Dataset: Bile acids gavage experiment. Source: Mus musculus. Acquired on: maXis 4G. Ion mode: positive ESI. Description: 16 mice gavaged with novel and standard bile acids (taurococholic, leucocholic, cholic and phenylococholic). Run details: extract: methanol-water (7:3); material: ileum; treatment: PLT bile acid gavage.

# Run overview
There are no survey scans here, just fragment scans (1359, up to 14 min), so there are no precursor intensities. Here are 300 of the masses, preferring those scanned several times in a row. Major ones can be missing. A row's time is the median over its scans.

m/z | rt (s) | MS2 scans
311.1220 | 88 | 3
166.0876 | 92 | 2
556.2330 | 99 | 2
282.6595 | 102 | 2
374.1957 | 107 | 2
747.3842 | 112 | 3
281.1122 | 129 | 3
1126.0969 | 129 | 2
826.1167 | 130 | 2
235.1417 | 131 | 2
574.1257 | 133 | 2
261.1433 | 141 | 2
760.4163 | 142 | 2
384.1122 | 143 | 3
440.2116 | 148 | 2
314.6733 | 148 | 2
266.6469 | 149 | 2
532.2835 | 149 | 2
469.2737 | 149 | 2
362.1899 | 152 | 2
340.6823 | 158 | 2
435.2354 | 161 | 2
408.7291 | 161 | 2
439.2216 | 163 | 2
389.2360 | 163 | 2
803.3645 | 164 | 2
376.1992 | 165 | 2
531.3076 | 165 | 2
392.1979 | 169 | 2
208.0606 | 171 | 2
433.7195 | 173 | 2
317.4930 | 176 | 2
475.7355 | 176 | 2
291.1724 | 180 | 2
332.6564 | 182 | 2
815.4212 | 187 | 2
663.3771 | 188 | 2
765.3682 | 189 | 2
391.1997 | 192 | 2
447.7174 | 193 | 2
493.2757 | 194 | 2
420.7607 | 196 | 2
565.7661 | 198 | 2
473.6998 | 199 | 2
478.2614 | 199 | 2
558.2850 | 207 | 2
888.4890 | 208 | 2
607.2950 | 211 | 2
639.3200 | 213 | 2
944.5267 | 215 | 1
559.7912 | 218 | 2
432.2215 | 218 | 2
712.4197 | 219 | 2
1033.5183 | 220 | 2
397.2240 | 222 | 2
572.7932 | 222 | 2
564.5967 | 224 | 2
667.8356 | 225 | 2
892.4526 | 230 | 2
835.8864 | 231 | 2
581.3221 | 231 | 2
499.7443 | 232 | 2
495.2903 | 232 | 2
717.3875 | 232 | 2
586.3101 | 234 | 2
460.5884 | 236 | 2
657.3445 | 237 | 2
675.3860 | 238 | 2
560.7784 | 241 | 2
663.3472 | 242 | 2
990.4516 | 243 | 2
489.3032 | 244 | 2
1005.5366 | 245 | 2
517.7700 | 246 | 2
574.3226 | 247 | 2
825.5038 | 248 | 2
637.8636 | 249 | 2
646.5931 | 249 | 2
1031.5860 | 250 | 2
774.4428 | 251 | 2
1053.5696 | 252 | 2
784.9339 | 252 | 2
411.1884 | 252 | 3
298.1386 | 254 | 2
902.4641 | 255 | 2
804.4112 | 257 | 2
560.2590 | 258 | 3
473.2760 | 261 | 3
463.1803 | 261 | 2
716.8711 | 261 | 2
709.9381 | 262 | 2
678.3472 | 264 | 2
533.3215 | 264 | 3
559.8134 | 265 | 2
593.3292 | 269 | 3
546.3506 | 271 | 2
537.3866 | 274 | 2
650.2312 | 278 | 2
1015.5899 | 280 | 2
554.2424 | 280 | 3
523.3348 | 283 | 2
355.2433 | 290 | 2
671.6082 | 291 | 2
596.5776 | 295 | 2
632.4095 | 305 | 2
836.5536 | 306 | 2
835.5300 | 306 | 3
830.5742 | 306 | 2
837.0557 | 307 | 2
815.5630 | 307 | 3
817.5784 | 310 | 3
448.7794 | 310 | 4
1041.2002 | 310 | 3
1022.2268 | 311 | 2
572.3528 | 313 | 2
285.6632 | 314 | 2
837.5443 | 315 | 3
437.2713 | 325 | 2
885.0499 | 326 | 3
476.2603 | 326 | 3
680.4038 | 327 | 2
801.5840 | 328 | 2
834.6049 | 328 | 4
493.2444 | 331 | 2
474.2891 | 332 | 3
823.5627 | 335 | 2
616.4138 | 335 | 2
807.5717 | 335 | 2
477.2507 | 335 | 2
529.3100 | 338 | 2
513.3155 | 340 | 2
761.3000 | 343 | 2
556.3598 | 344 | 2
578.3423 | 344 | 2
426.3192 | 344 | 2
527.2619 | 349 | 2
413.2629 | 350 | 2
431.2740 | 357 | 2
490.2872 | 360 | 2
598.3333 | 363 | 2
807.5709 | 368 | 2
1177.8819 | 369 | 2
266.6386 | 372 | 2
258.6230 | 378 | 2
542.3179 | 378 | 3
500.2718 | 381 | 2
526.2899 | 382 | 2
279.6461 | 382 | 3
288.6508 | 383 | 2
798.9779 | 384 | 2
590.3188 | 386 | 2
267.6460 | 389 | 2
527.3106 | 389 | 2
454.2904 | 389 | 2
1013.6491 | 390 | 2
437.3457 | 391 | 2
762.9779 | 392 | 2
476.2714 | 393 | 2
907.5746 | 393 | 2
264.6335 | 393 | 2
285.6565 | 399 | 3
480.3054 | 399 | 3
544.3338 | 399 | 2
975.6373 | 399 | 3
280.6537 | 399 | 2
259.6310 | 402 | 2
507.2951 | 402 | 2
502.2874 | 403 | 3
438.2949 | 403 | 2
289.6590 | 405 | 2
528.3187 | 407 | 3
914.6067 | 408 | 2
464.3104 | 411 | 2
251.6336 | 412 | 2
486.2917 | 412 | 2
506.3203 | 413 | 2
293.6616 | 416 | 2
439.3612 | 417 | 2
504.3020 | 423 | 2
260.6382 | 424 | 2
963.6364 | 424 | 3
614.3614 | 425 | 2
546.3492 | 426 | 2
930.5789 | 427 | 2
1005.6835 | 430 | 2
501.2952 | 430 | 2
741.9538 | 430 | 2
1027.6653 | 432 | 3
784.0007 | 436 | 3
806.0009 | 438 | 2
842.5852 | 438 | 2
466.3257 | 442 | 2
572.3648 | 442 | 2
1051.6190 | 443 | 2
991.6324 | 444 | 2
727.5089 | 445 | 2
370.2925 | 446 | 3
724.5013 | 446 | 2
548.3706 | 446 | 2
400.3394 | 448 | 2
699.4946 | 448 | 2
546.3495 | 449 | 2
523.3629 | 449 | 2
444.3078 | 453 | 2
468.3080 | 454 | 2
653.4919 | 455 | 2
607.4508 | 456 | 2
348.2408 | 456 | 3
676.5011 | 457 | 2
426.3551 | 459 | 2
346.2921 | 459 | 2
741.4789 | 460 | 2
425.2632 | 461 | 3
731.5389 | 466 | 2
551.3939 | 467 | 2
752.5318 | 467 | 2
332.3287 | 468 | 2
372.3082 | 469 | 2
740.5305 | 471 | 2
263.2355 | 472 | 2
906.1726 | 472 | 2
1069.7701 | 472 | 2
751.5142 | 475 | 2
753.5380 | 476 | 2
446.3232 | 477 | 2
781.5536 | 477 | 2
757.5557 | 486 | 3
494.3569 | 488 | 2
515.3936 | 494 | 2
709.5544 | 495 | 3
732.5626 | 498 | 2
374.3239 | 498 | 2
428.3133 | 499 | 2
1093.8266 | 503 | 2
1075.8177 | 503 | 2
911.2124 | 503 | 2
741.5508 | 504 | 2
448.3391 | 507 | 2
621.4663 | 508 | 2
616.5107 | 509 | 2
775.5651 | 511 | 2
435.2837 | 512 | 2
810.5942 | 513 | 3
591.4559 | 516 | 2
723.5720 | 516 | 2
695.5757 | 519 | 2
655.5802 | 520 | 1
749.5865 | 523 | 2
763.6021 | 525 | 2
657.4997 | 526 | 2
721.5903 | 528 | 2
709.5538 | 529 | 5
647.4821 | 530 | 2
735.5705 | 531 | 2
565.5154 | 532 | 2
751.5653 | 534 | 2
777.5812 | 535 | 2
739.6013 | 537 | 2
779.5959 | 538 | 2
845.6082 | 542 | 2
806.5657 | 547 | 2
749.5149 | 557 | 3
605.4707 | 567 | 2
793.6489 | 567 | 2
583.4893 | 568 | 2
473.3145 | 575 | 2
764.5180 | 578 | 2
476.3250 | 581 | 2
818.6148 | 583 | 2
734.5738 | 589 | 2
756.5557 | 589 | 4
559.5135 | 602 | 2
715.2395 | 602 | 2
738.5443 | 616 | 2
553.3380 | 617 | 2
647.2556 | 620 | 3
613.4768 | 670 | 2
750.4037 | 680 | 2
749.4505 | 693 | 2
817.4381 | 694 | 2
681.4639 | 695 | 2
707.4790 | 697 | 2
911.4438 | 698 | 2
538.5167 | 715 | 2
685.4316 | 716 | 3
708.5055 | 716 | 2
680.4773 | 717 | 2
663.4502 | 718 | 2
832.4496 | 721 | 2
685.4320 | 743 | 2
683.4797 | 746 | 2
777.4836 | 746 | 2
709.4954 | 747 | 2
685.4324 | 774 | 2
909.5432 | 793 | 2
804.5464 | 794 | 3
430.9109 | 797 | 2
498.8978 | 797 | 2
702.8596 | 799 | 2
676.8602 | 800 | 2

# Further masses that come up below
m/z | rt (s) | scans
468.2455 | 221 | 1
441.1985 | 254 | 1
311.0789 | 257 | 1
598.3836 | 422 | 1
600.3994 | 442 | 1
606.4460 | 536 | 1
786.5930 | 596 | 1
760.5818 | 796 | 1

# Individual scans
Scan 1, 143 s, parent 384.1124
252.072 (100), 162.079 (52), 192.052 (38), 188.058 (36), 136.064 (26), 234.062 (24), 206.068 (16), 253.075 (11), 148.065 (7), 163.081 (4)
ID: C14H17N5O8, seen as [M+H]+. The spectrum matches S-N6-succinyladenosine, OC(=O)C(CC(=O)O)Nc1ncnc2c1ncn2C1OC(CO)C(O)C1O (MSI level 2). Class: Nucleosides, nucleotides, and analogues > Purine nucleosides.
Fragment ions:
  136.064 C7H8N2O+•
  162.079 C9H10N2O+•
  188.058 C8H6N5O+ (C6H12O7 lost)
  192.052 C7H6N5O2+ (C7H12O6 lost)
  206.068 C8H8N5O2+ (C6H10O6 lost)
  252.072 C8H14NO8+ (C6H4N4 lost)

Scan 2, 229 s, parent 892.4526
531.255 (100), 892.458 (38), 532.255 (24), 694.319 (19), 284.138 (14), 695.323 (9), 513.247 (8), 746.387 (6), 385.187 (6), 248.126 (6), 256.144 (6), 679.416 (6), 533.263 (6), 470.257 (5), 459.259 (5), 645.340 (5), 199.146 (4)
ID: Likely CC(C)C(N)C(=O)NC(C(=O)NC(Cc1ccc(O)cc1)C(=O)N1CCCC1C(=O)NC(Cc1c[nH]c2ccccc12)C(=O)NC(C(=O)NC(CCC(N)=O)C(=O)O)C(C)O)C(C)C or a close isomer (C44H61N9O11, [M+H]+). Likely class: Polypeptides.
Fragment ions:
  199.146 C10H19N2O2+
  284.138 C12H14N9+
  385.187 C19H29O8+
  746.387 C34H52N9O10+ (C10H10O lost)
  892.458 precursor

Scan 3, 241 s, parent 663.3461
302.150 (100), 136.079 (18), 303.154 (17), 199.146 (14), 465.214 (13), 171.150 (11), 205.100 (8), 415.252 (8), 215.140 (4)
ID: Tentatively Tynorphin, CC(C)C(N)C(=O)NC(C(=O)NC(Cc1ccc(O)cc1)C(=O)N1CCCC1C(=O)NC(Cc1c[nH]c2ccccc12)C(=O)O)C(C)C or a related isomer (C35H46N6O7, [M+H]+).
Fragment ions:
  171.150 C9H19N2O+
  215.140 C10H19N2O3+
  415.252 C26H31N4O+
  465.214 C25H29N4O5+ (C10H18N2O2 lost)

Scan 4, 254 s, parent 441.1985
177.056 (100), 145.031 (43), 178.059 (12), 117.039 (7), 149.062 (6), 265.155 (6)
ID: Likely Diferuloyl putrescine, COc1cc(C=CC(=O)NCCCCNC(=O)C=Cc2ccc(O)c(OC)c2)ccc1O (C24H28N2O6, [M+H]+). Likely class: Cinnamic acids and derivatives.
Ranked candidates for C24H28N2O6 [M+H]+:
  Diferuloyl putrescine, COc1cc(C=CC(=O)NCCCCNC(=O)C=Cc2ccc(O)c(OC)c2)ccc1O: 0.85
  something else: 0.15
Fragment ions:
  177.056 C10H9O3+ feruloyl acylium
  265.155 C14H21N2O3+ (C10H8O3 lost)

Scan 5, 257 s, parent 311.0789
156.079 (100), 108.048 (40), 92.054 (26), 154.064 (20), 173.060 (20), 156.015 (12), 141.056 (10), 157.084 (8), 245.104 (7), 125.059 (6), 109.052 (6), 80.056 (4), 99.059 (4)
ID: Formula C12H14N4O4S, ion [M+H]+. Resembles Sulfadimethoxine (COc1cc(NS(=O)(=O)c2ccc(N)cc2)nc(OC)n1) but not peak for peak; possibly an isomer. The spectrum does not separate it from Sulfadoxine (COc1ncnc(NS(=O)(=O)c2ccc(N)cc2)c1OC). Compound class: Benzene and substituted derivatives.
Fragment ions:
  92.054 C3H10NS+
  108.048 C3H10NOS+
  125.059 C7H9O2+ (C5H6N4O2S lost)
  141.056 C7H9O3+ (C5H6N4OS lost)
  154.064 C8H10O3+•
  245.104 C12H13N4O2+ (H2O2S lost)

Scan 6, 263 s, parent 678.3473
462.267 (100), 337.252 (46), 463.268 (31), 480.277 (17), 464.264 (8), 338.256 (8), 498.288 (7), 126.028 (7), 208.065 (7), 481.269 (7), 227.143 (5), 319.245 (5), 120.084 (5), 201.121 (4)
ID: Tentatively CC(CCC(=O)NCCS(=O)(=O)O)C1CCC2C3C(O)CC4CC(OC5OC(CO)C(O)C(O)C5O)CCC4(C)C3CC(O)C12C or a related isomer (C32H55NO12S, [M+H]+). Likely class: Steroids and steroid derivatives.
Ranked candidates for C32H55NO12S [M+H]+:
  CC(CCC(=O)NCCS(=O)(=O)O)C1CCC2C3C(O)CC4CC(OC5OC(CO)C(O)C(O)C5O)CCC4(C)C3CC(O)C12C: 0.43
  something else: 0.57
Fragment ions:
  208.065 C7H14NO4S+
  227.143 C16H19O+
  319.245 C21H35S+
  337.252 C24H33O+
  480.277 C29H38NO5+
  498.288 C29H40NO6+

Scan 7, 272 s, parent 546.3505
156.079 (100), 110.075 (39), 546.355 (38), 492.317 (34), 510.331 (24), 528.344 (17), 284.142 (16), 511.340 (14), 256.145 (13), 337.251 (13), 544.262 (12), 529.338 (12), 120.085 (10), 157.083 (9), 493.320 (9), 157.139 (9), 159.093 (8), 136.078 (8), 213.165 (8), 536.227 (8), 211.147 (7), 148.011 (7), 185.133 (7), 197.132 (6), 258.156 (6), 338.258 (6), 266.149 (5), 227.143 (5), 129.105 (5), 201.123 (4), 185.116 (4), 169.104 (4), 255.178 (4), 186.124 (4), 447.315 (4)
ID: Tentatively His-CA, CC(CCC(=O)NC(Cc1cnc[nH]1)C(=O)O)C1CCC2C3C(O)CC4CC(O)CCC4(C)C3CC(O)C12C or a related isomer (C30H47N3O6, [M+H]+). Likely class: Steroids and steroid derivatives. This scan alone may not settle the call.
Fragment ions:
  159.093 C10H11N2+
  185.133 C14H17+
  186.124 C8H16N3O2+
  197.132 C15H17+
  213.165 C16H21+
  227.143 C16H19O+
  256.145 C15H18N3O+
  337.251 C19H33N2O3+
  511.340 C30H45N3O4+•
  528.344 C30H46N3O5+ (H2O lost)
  546.355 precursor

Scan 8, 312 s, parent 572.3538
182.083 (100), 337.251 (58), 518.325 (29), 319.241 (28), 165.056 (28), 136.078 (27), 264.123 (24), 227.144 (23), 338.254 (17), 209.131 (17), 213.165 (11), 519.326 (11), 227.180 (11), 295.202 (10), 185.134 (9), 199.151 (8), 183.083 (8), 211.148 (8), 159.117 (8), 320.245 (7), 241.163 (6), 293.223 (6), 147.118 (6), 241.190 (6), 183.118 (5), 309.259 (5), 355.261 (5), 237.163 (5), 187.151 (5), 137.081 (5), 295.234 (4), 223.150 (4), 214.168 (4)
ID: [M+H]+, C33H49NO7, CC(CCC(=O)NC(Cc1ccc(O)cc1)C(=O)O)C1CCC2C3C(O)CC4CC(O)CCC4(C)C3CC(O)C12C, Tyr-CA [level 2].
Fragment ions:
  147.118 C11H15+
  159.117 C12H15+
  165.056 C9H9O3+
  182.083 C9H12NO3+
  185.134 C14H17+
  211.148 C16H19+
  213.165 C16H21+
  227.144 C16H19O+
  227.180 C17H23+
  309.259 C23H33+
  518.325 C30H46O7+•

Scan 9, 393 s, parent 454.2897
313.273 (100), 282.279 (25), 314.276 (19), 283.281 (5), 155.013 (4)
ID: lysophosphatidylethanolamine; LPE 16:0; C21H44NO7P; [M+H]+.

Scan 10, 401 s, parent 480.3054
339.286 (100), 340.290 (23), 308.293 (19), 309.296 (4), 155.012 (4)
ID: Lipid LPE 18:1 (C23H46NO7P, [M+H]+), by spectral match. Belongs to lysophosphatidylethanolamine.
Fragment ions:
  155.012 C3H8O5P+

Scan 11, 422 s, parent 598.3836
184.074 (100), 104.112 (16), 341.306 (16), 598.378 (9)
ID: Tentatively the lipid LPC 24:5 (C32H56NO7P, [M+H]+).
Fragment ions:
  184.074 C5H15NO4P+
  341.306 C21H41O3+

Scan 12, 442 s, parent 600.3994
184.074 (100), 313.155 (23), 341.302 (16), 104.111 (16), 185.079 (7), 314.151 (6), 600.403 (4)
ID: Tentatively the lipid LPC 24:4 (C32H58NO7P, [M+H]+).
Fragment ions:
  184.074 C5H15NO4P+
  600.403 precursor

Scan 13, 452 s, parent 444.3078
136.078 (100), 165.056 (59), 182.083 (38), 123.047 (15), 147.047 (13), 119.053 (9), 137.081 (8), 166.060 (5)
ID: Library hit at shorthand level: FA 18:2 amide of tyrosine | C27H41NO4 | [M+H]+. Belongs to N-acyl amide.
Fragment ions:
  165.056 C9H9O3+
  182.083 C9H12NO3+

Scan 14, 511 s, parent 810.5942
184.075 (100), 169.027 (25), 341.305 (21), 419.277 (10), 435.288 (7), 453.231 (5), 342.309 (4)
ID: Lipid: PC 38:4 (C46H84NO8P, [M+H]+).
Fragment ions:
  169.027 C4H10O5P+
  184.075 C5H15NO4P+
  419.277 C32H35+
  435.288 C22H44O6P+

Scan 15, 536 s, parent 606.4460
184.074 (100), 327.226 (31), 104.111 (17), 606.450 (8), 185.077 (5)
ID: Tentatively the lipid LPC 24:1 (C32H64NO7P, [M+H]+).
Fragment ions:
  184.074 C5H15NO4P+
  606.450 precursor

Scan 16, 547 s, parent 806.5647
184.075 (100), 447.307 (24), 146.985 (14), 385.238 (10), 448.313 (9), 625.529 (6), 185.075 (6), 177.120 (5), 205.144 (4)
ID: Likely the lipid PC 38:6 (C46H80NO8P, [M+H]+).
Fragment ions:
  146.985 C4H4O4P+
  184.075 C5H15NO4P+
  205.144 C10H21O4+
  385.238 C24H33O4+

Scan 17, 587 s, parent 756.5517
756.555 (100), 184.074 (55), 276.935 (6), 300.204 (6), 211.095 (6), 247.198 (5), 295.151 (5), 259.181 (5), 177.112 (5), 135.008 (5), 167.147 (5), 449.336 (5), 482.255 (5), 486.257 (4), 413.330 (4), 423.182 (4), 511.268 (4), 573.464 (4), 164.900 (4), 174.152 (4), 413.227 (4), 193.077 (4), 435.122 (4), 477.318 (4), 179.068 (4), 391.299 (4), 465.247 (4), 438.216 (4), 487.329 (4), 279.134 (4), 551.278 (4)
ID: PC 34:3, C42H78NO8P, [M+H]+; phosphatidylcholine by its class-specific fragments.
Fragment ions:
  184.074 C5H15NO4P+
  391.299 C21H44O4P+
  573.464 C33H66O5P+ (C9H13NO3 lost)
  756.555 precursor

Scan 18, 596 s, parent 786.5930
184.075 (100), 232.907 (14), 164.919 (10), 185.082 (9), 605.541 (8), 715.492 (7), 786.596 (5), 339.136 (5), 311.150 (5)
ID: Lipid: PC 36:2 (C44H84NO8P, [M+H]+).
Fragment ions:
  184.075 C12H10NO+
  185.082 C9H13O4+
  339.136 C17H24O5P+
  786.596 precursor

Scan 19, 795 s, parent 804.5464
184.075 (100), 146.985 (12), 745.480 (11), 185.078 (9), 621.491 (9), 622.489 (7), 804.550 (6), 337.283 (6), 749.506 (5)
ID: Lipid PC 38:7 (C46H78NO8P, [M+H]+); chains and positions are not fixed.
Fragment ions:
  146.985 C4H4O4P+
  184.075 C5H15NO4P+
  745.480 C43H70O8P+ (C3H9N lost)
  804.550 precursor

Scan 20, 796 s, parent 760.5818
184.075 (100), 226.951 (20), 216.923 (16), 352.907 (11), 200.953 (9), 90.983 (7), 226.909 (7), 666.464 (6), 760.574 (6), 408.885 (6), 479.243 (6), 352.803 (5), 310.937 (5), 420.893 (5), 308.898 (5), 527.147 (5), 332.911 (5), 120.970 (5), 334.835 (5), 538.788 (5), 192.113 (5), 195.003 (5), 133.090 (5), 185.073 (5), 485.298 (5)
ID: Level 3: PC 34:1 | C42H82NO8P | [M+H]+.
Fragment ions:
  120.970 C2H2O4P+

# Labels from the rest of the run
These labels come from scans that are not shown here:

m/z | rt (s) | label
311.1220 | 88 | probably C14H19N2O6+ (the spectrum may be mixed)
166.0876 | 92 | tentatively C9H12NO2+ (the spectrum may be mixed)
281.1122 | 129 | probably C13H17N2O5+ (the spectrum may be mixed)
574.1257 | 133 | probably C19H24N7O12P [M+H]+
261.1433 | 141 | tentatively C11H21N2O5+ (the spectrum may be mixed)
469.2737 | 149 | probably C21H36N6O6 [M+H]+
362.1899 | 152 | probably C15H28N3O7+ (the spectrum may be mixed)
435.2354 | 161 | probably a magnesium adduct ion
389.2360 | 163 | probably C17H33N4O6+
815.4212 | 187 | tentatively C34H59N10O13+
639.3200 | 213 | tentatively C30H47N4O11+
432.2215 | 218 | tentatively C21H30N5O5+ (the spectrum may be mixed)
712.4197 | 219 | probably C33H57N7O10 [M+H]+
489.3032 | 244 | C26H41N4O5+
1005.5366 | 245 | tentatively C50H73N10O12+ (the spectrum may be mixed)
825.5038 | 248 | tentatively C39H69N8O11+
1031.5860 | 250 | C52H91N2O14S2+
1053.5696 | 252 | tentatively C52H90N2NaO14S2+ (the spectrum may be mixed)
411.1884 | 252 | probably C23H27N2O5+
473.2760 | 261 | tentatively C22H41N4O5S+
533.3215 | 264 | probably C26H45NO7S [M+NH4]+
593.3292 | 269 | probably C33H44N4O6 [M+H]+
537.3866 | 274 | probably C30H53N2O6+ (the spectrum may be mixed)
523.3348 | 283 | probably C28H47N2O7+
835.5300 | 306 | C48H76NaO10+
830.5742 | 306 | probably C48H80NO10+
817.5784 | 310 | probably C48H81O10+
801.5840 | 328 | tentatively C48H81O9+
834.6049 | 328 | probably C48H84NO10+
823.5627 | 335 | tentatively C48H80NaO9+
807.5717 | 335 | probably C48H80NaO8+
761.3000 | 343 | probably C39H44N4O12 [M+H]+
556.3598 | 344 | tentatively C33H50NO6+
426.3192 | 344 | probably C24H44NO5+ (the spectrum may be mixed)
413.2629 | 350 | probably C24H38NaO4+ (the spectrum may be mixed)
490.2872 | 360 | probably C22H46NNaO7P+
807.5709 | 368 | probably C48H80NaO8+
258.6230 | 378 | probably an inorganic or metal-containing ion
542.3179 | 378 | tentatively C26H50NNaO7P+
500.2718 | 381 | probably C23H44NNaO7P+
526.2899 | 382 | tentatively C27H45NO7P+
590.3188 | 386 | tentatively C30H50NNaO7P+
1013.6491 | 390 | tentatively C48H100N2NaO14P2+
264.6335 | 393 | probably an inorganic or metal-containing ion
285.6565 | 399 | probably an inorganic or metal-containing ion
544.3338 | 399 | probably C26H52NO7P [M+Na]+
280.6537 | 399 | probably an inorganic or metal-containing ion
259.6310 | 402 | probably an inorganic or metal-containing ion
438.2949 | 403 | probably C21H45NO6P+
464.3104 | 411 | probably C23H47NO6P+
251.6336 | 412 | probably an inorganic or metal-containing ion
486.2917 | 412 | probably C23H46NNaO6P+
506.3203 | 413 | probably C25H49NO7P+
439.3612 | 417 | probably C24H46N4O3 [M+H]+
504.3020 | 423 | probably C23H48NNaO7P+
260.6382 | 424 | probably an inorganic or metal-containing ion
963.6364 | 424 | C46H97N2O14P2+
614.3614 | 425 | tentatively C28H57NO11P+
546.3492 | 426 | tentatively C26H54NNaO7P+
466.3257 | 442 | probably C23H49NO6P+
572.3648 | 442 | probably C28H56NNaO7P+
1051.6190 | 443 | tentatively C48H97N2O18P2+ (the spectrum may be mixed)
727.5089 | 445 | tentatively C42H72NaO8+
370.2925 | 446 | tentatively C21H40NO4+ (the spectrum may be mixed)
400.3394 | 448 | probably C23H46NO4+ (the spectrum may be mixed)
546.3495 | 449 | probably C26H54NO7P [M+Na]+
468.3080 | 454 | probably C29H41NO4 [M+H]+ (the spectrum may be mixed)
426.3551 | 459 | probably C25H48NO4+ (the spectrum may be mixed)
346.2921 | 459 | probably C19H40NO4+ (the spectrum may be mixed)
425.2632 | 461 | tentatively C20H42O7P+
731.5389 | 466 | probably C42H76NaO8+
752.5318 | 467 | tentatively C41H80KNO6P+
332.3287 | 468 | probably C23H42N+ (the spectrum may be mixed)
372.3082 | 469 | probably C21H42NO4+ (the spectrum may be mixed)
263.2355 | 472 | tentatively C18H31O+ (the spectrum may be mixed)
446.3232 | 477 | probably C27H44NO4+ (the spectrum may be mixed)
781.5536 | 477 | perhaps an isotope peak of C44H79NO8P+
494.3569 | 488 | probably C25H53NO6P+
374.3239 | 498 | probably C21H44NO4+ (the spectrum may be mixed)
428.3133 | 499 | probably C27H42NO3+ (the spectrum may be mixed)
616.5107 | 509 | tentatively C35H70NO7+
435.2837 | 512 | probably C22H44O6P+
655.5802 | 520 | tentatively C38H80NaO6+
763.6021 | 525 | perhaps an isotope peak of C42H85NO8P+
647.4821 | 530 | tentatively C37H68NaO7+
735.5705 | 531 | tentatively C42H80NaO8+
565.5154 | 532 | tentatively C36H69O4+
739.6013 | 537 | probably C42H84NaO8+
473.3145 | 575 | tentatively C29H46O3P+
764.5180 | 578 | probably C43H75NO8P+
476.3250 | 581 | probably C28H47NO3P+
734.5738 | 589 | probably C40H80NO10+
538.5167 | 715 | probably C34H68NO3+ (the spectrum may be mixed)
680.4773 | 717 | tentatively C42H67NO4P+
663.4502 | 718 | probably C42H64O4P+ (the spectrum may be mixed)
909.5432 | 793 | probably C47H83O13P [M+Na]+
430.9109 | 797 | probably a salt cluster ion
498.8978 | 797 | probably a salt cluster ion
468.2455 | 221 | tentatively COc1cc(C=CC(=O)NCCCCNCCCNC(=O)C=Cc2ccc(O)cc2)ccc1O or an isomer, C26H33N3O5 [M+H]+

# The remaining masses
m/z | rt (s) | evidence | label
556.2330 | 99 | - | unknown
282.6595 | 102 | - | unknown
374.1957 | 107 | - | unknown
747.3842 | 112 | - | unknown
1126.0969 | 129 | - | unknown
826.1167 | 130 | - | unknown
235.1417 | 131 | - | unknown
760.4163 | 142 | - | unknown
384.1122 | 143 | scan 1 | putatively S-N6-succinyladenosine, C14H17N5O8 [M+H]+
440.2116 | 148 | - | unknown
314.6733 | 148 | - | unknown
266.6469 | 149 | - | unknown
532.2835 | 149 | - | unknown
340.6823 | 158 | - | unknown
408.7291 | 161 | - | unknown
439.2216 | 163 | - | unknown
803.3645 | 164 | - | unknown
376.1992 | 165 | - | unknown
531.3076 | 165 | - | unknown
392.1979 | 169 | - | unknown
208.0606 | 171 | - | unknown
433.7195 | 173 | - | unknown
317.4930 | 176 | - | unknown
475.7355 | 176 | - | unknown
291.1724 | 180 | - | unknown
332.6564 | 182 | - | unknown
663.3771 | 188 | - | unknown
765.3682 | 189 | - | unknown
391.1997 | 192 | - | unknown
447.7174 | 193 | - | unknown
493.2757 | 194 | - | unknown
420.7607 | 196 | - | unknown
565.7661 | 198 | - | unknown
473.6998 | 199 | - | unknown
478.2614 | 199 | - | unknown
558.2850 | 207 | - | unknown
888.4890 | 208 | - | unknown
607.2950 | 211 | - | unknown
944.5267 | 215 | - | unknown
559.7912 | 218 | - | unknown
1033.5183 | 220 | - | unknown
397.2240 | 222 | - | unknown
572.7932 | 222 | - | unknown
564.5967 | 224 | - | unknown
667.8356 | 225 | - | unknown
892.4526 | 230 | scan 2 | likely CC(C)C(N)C(=O)NC(C(=O)NC(Cc1ccc(O)cc1)C(=O)N1CCCC1C(=O)NC(Cc1c[nH]c2ccccc12)C(=O)NC(C(=O)NC(CCC(N)=O)C(=O)O)C(C)O)C(C)C or an isomer, C44H61N9O11 [M+H]+
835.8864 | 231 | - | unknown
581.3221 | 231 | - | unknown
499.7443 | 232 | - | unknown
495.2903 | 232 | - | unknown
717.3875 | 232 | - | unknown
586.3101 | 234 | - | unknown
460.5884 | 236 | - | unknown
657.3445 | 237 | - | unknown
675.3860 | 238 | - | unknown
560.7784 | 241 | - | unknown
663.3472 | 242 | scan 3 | tentatively Tynorphin or an isomer, C35H46N6O7 [M+H]+
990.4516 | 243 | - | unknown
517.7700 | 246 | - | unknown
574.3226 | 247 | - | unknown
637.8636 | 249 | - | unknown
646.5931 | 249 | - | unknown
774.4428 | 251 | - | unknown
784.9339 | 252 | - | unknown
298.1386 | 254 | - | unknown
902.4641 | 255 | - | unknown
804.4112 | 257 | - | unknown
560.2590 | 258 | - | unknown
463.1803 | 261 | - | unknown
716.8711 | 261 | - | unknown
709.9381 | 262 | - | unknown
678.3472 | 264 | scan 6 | tentatively CC(CCC(=O)NCCS(=O)(=O)O)C1CCC2C3C(O)CC4CC(OC5OC(CO)C(O)C(O)C5O)CCC4(C)C3CC(O)C12C or an isomer, C32H55NO12S [M+H]+
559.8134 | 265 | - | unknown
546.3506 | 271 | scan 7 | tentatively His-CA or an isomer, C30H47N3O6 [M+H]+
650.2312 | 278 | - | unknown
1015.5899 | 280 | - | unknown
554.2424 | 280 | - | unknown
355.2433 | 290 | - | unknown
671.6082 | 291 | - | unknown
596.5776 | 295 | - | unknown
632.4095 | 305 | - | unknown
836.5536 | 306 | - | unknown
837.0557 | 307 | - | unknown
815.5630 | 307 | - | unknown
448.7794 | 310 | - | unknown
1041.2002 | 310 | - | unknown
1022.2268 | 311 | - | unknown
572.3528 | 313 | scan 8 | putatively Tyr-CA, C33H49NO7 [M+H]+
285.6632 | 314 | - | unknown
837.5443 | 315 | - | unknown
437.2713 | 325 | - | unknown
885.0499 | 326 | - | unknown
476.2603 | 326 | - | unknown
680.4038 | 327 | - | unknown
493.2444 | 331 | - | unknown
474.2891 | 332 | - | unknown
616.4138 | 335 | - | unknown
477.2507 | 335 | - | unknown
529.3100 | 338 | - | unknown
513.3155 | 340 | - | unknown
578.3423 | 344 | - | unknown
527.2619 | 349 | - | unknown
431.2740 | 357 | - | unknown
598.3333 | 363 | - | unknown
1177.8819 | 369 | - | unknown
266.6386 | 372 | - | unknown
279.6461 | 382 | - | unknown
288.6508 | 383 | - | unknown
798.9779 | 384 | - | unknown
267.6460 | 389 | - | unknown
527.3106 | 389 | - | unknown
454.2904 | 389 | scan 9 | LPE 16:0, C21H44NO7P [M+H]+
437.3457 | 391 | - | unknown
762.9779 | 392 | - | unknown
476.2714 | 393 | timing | probably [M+Na]+ of the molecule that gives 454.2904 (LPE 16:0)
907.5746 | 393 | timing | probably [2M+H]+ of the molecule that gives 454.2904 (LPE 16:0)
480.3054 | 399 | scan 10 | putatively LPE 18:1, C23H46NO7P [M+H]+
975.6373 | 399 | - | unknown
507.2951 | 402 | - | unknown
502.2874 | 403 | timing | probably [M+Na]+ of the molecule that gives 480.3054 (putatively LPE 18:1)
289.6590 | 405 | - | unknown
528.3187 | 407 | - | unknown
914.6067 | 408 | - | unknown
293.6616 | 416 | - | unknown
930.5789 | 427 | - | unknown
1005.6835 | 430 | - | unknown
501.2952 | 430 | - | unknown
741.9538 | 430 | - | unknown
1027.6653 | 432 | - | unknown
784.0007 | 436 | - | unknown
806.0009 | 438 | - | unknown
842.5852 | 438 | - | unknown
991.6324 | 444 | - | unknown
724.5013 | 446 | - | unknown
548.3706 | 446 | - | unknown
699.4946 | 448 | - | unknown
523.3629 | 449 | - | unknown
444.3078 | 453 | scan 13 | putatively FA 18:2 amide of tyrosine, C27H41NO4 [M+H]+
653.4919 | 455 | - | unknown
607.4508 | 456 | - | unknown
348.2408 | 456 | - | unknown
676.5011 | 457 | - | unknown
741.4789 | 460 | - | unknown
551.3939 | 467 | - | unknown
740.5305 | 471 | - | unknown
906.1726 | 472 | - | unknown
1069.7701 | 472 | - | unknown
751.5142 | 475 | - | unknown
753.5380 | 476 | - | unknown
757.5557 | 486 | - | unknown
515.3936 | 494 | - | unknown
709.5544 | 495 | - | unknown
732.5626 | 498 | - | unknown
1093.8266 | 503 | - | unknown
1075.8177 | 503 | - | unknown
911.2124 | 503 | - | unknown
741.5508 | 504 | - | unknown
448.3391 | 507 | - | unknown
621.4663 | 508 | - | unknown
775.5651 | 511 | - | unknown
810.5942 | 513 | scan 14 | PC 38:4, C46H84NO8P [M+H]+
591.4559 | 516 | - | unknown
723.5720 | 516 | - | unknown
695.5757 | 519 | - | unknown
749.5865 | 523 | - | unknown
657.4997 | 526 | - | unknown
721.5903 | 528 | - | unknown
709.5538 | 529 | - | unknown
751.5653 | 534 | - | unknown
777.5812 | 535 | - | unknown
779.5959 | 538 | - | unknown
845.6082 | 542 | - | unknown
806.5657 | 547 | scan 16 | likely PC 38:6, C46H80NO8P [M+H]+
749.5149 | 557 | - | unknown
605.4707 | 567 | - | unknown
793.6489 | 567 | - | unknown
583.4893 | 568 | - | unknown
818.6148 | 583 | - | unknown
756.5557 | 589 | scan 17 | PC 34:3, C42H78NO8P [M+H]+
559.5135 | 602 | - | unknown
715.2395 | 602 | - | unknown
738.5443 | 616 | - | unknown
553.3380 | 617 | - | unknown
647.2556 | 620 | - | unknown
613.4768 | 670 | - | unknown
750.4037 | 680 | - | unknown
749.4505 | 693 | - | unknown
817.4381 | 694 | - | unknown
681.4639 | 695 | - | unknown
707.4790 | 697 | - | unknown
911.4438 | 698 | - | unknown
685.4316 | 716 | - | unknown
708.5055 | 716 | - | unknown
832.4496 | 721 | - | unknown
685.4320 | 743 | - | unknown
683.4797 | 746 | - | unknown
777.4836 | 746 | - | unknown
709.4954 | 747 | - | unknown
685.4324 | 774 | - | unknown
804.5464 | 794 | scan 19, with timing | PC 38:7, C46H78NO8P [M+H]+, though it may just be [M+2Na-H]+ of the molecule that gives 760.5818 (PC 34:1)
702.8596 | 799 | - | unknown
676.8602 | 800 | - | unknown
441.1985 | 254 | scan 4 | likely Diferuloyl putrescine, C24H28N2O6 [M+H]+
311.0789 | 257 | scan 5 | tentatively Sulfadimethoxine or an isomer, C12H14N4O4S [M+H]+, often an added standard
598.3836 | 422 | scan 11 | tentatively LPC 24:5, C32H56NO7P [M+H]+
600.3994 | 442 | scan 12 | tentatively LPC 24:4, C32H58NO7P [M+H]+
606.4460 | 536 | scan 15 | tentatively LPC 24:1, C32H64NO7P [M+H]+
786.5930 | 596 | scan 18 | PC 36:2, C44H84NO8P [M+H]+
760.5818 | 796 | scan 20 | PC 34:1, C42H82NO8P [M+H]+

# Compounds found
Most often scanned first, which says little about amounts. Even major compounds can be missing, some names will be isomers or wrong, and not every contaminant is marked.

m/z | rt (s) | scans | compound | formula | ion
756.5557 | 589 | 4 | PC 34:3 | C42H78NO8P | [M+H]+
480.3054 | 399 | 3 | putatively LPE 18:1 | C23H46NO7P | [M+H]+
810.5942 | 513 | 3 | PC 38:4 | C46H84NO8P | [M+H]+
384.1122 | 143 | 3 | putatively S-N6-succinyladenosine | C14H17N5O8 | [M+H]+
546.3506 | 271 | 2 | tentatively His-CA or an isomer | C30H47N3O6 | [M+H]+
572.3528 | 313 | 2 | putatively Tyr-CA | C33H49NO7 | [M+H]+
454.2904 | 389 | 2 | LPE 16:0 | C21H44NO7P | [M+H]+
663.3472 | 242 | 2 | tentatively Tynorphin or an isomer | C35H46N6O7 | [M+H]+
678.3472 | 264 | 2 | tentatively CC(CCC(=O)NCCS(=O)(=O)O)C1CCC2C3C(O)CC4CC(OC5OC(CO)C(O)C(O)C5O)CCC4(C)C3CC(O)C12C or an isomer | C32H55NO12S | [M+H]+
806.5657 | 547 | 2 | likely PC 38:6 | C46H80NO8P | [M+H]+
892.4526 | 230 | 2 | likely CC(C)C(N)C(=O)NC(C(=O)NC(Cc1ccc(O)cc1)C(=O)N1CCCC1C(=O)NC(Cc1c[nH]c2ccccc12)C(=O)NC(C(=O)NC(CCC(N)=O)C(=O)O)C(C)O)C(C)C or an isomer | C44H61N9O11 | [M+H]+
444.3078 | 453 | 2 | putatively FA 18:2 amide of tyrosine | C27H41NO4 | [M+H]+
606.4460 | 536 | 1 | tentatively LPC 24:1 | C32H64NO7P | [M+H]+
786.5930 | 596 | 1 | PC 36:2 | C44H84NO8P | [M+H]+
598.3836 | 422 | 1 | tentatively LPC 24:5 | C32H56NO7P | [M+H]+
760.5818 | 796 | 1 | PC 34:1 | C42H82NO8P | [M+H]+
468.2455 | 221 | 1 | tentatively COc1cc(C=CC(=O)NCCCCNCCCNC(=O)C=Cc2ccc(O)cc2)ccc1O or an isomer | C26H33N3O5 | [M+H]+
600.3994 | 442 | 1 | tentatively LPC 24:4 | C32H58NO7P | [M+H]+
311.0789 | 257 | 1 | tentatively Sulfadimethoxine or an isomer, often an added standard | C12H14N4O4S | [M+H]+
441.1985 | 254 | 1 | likely Diferuloyl putrescine | C24H28N2O6 | [M+H]+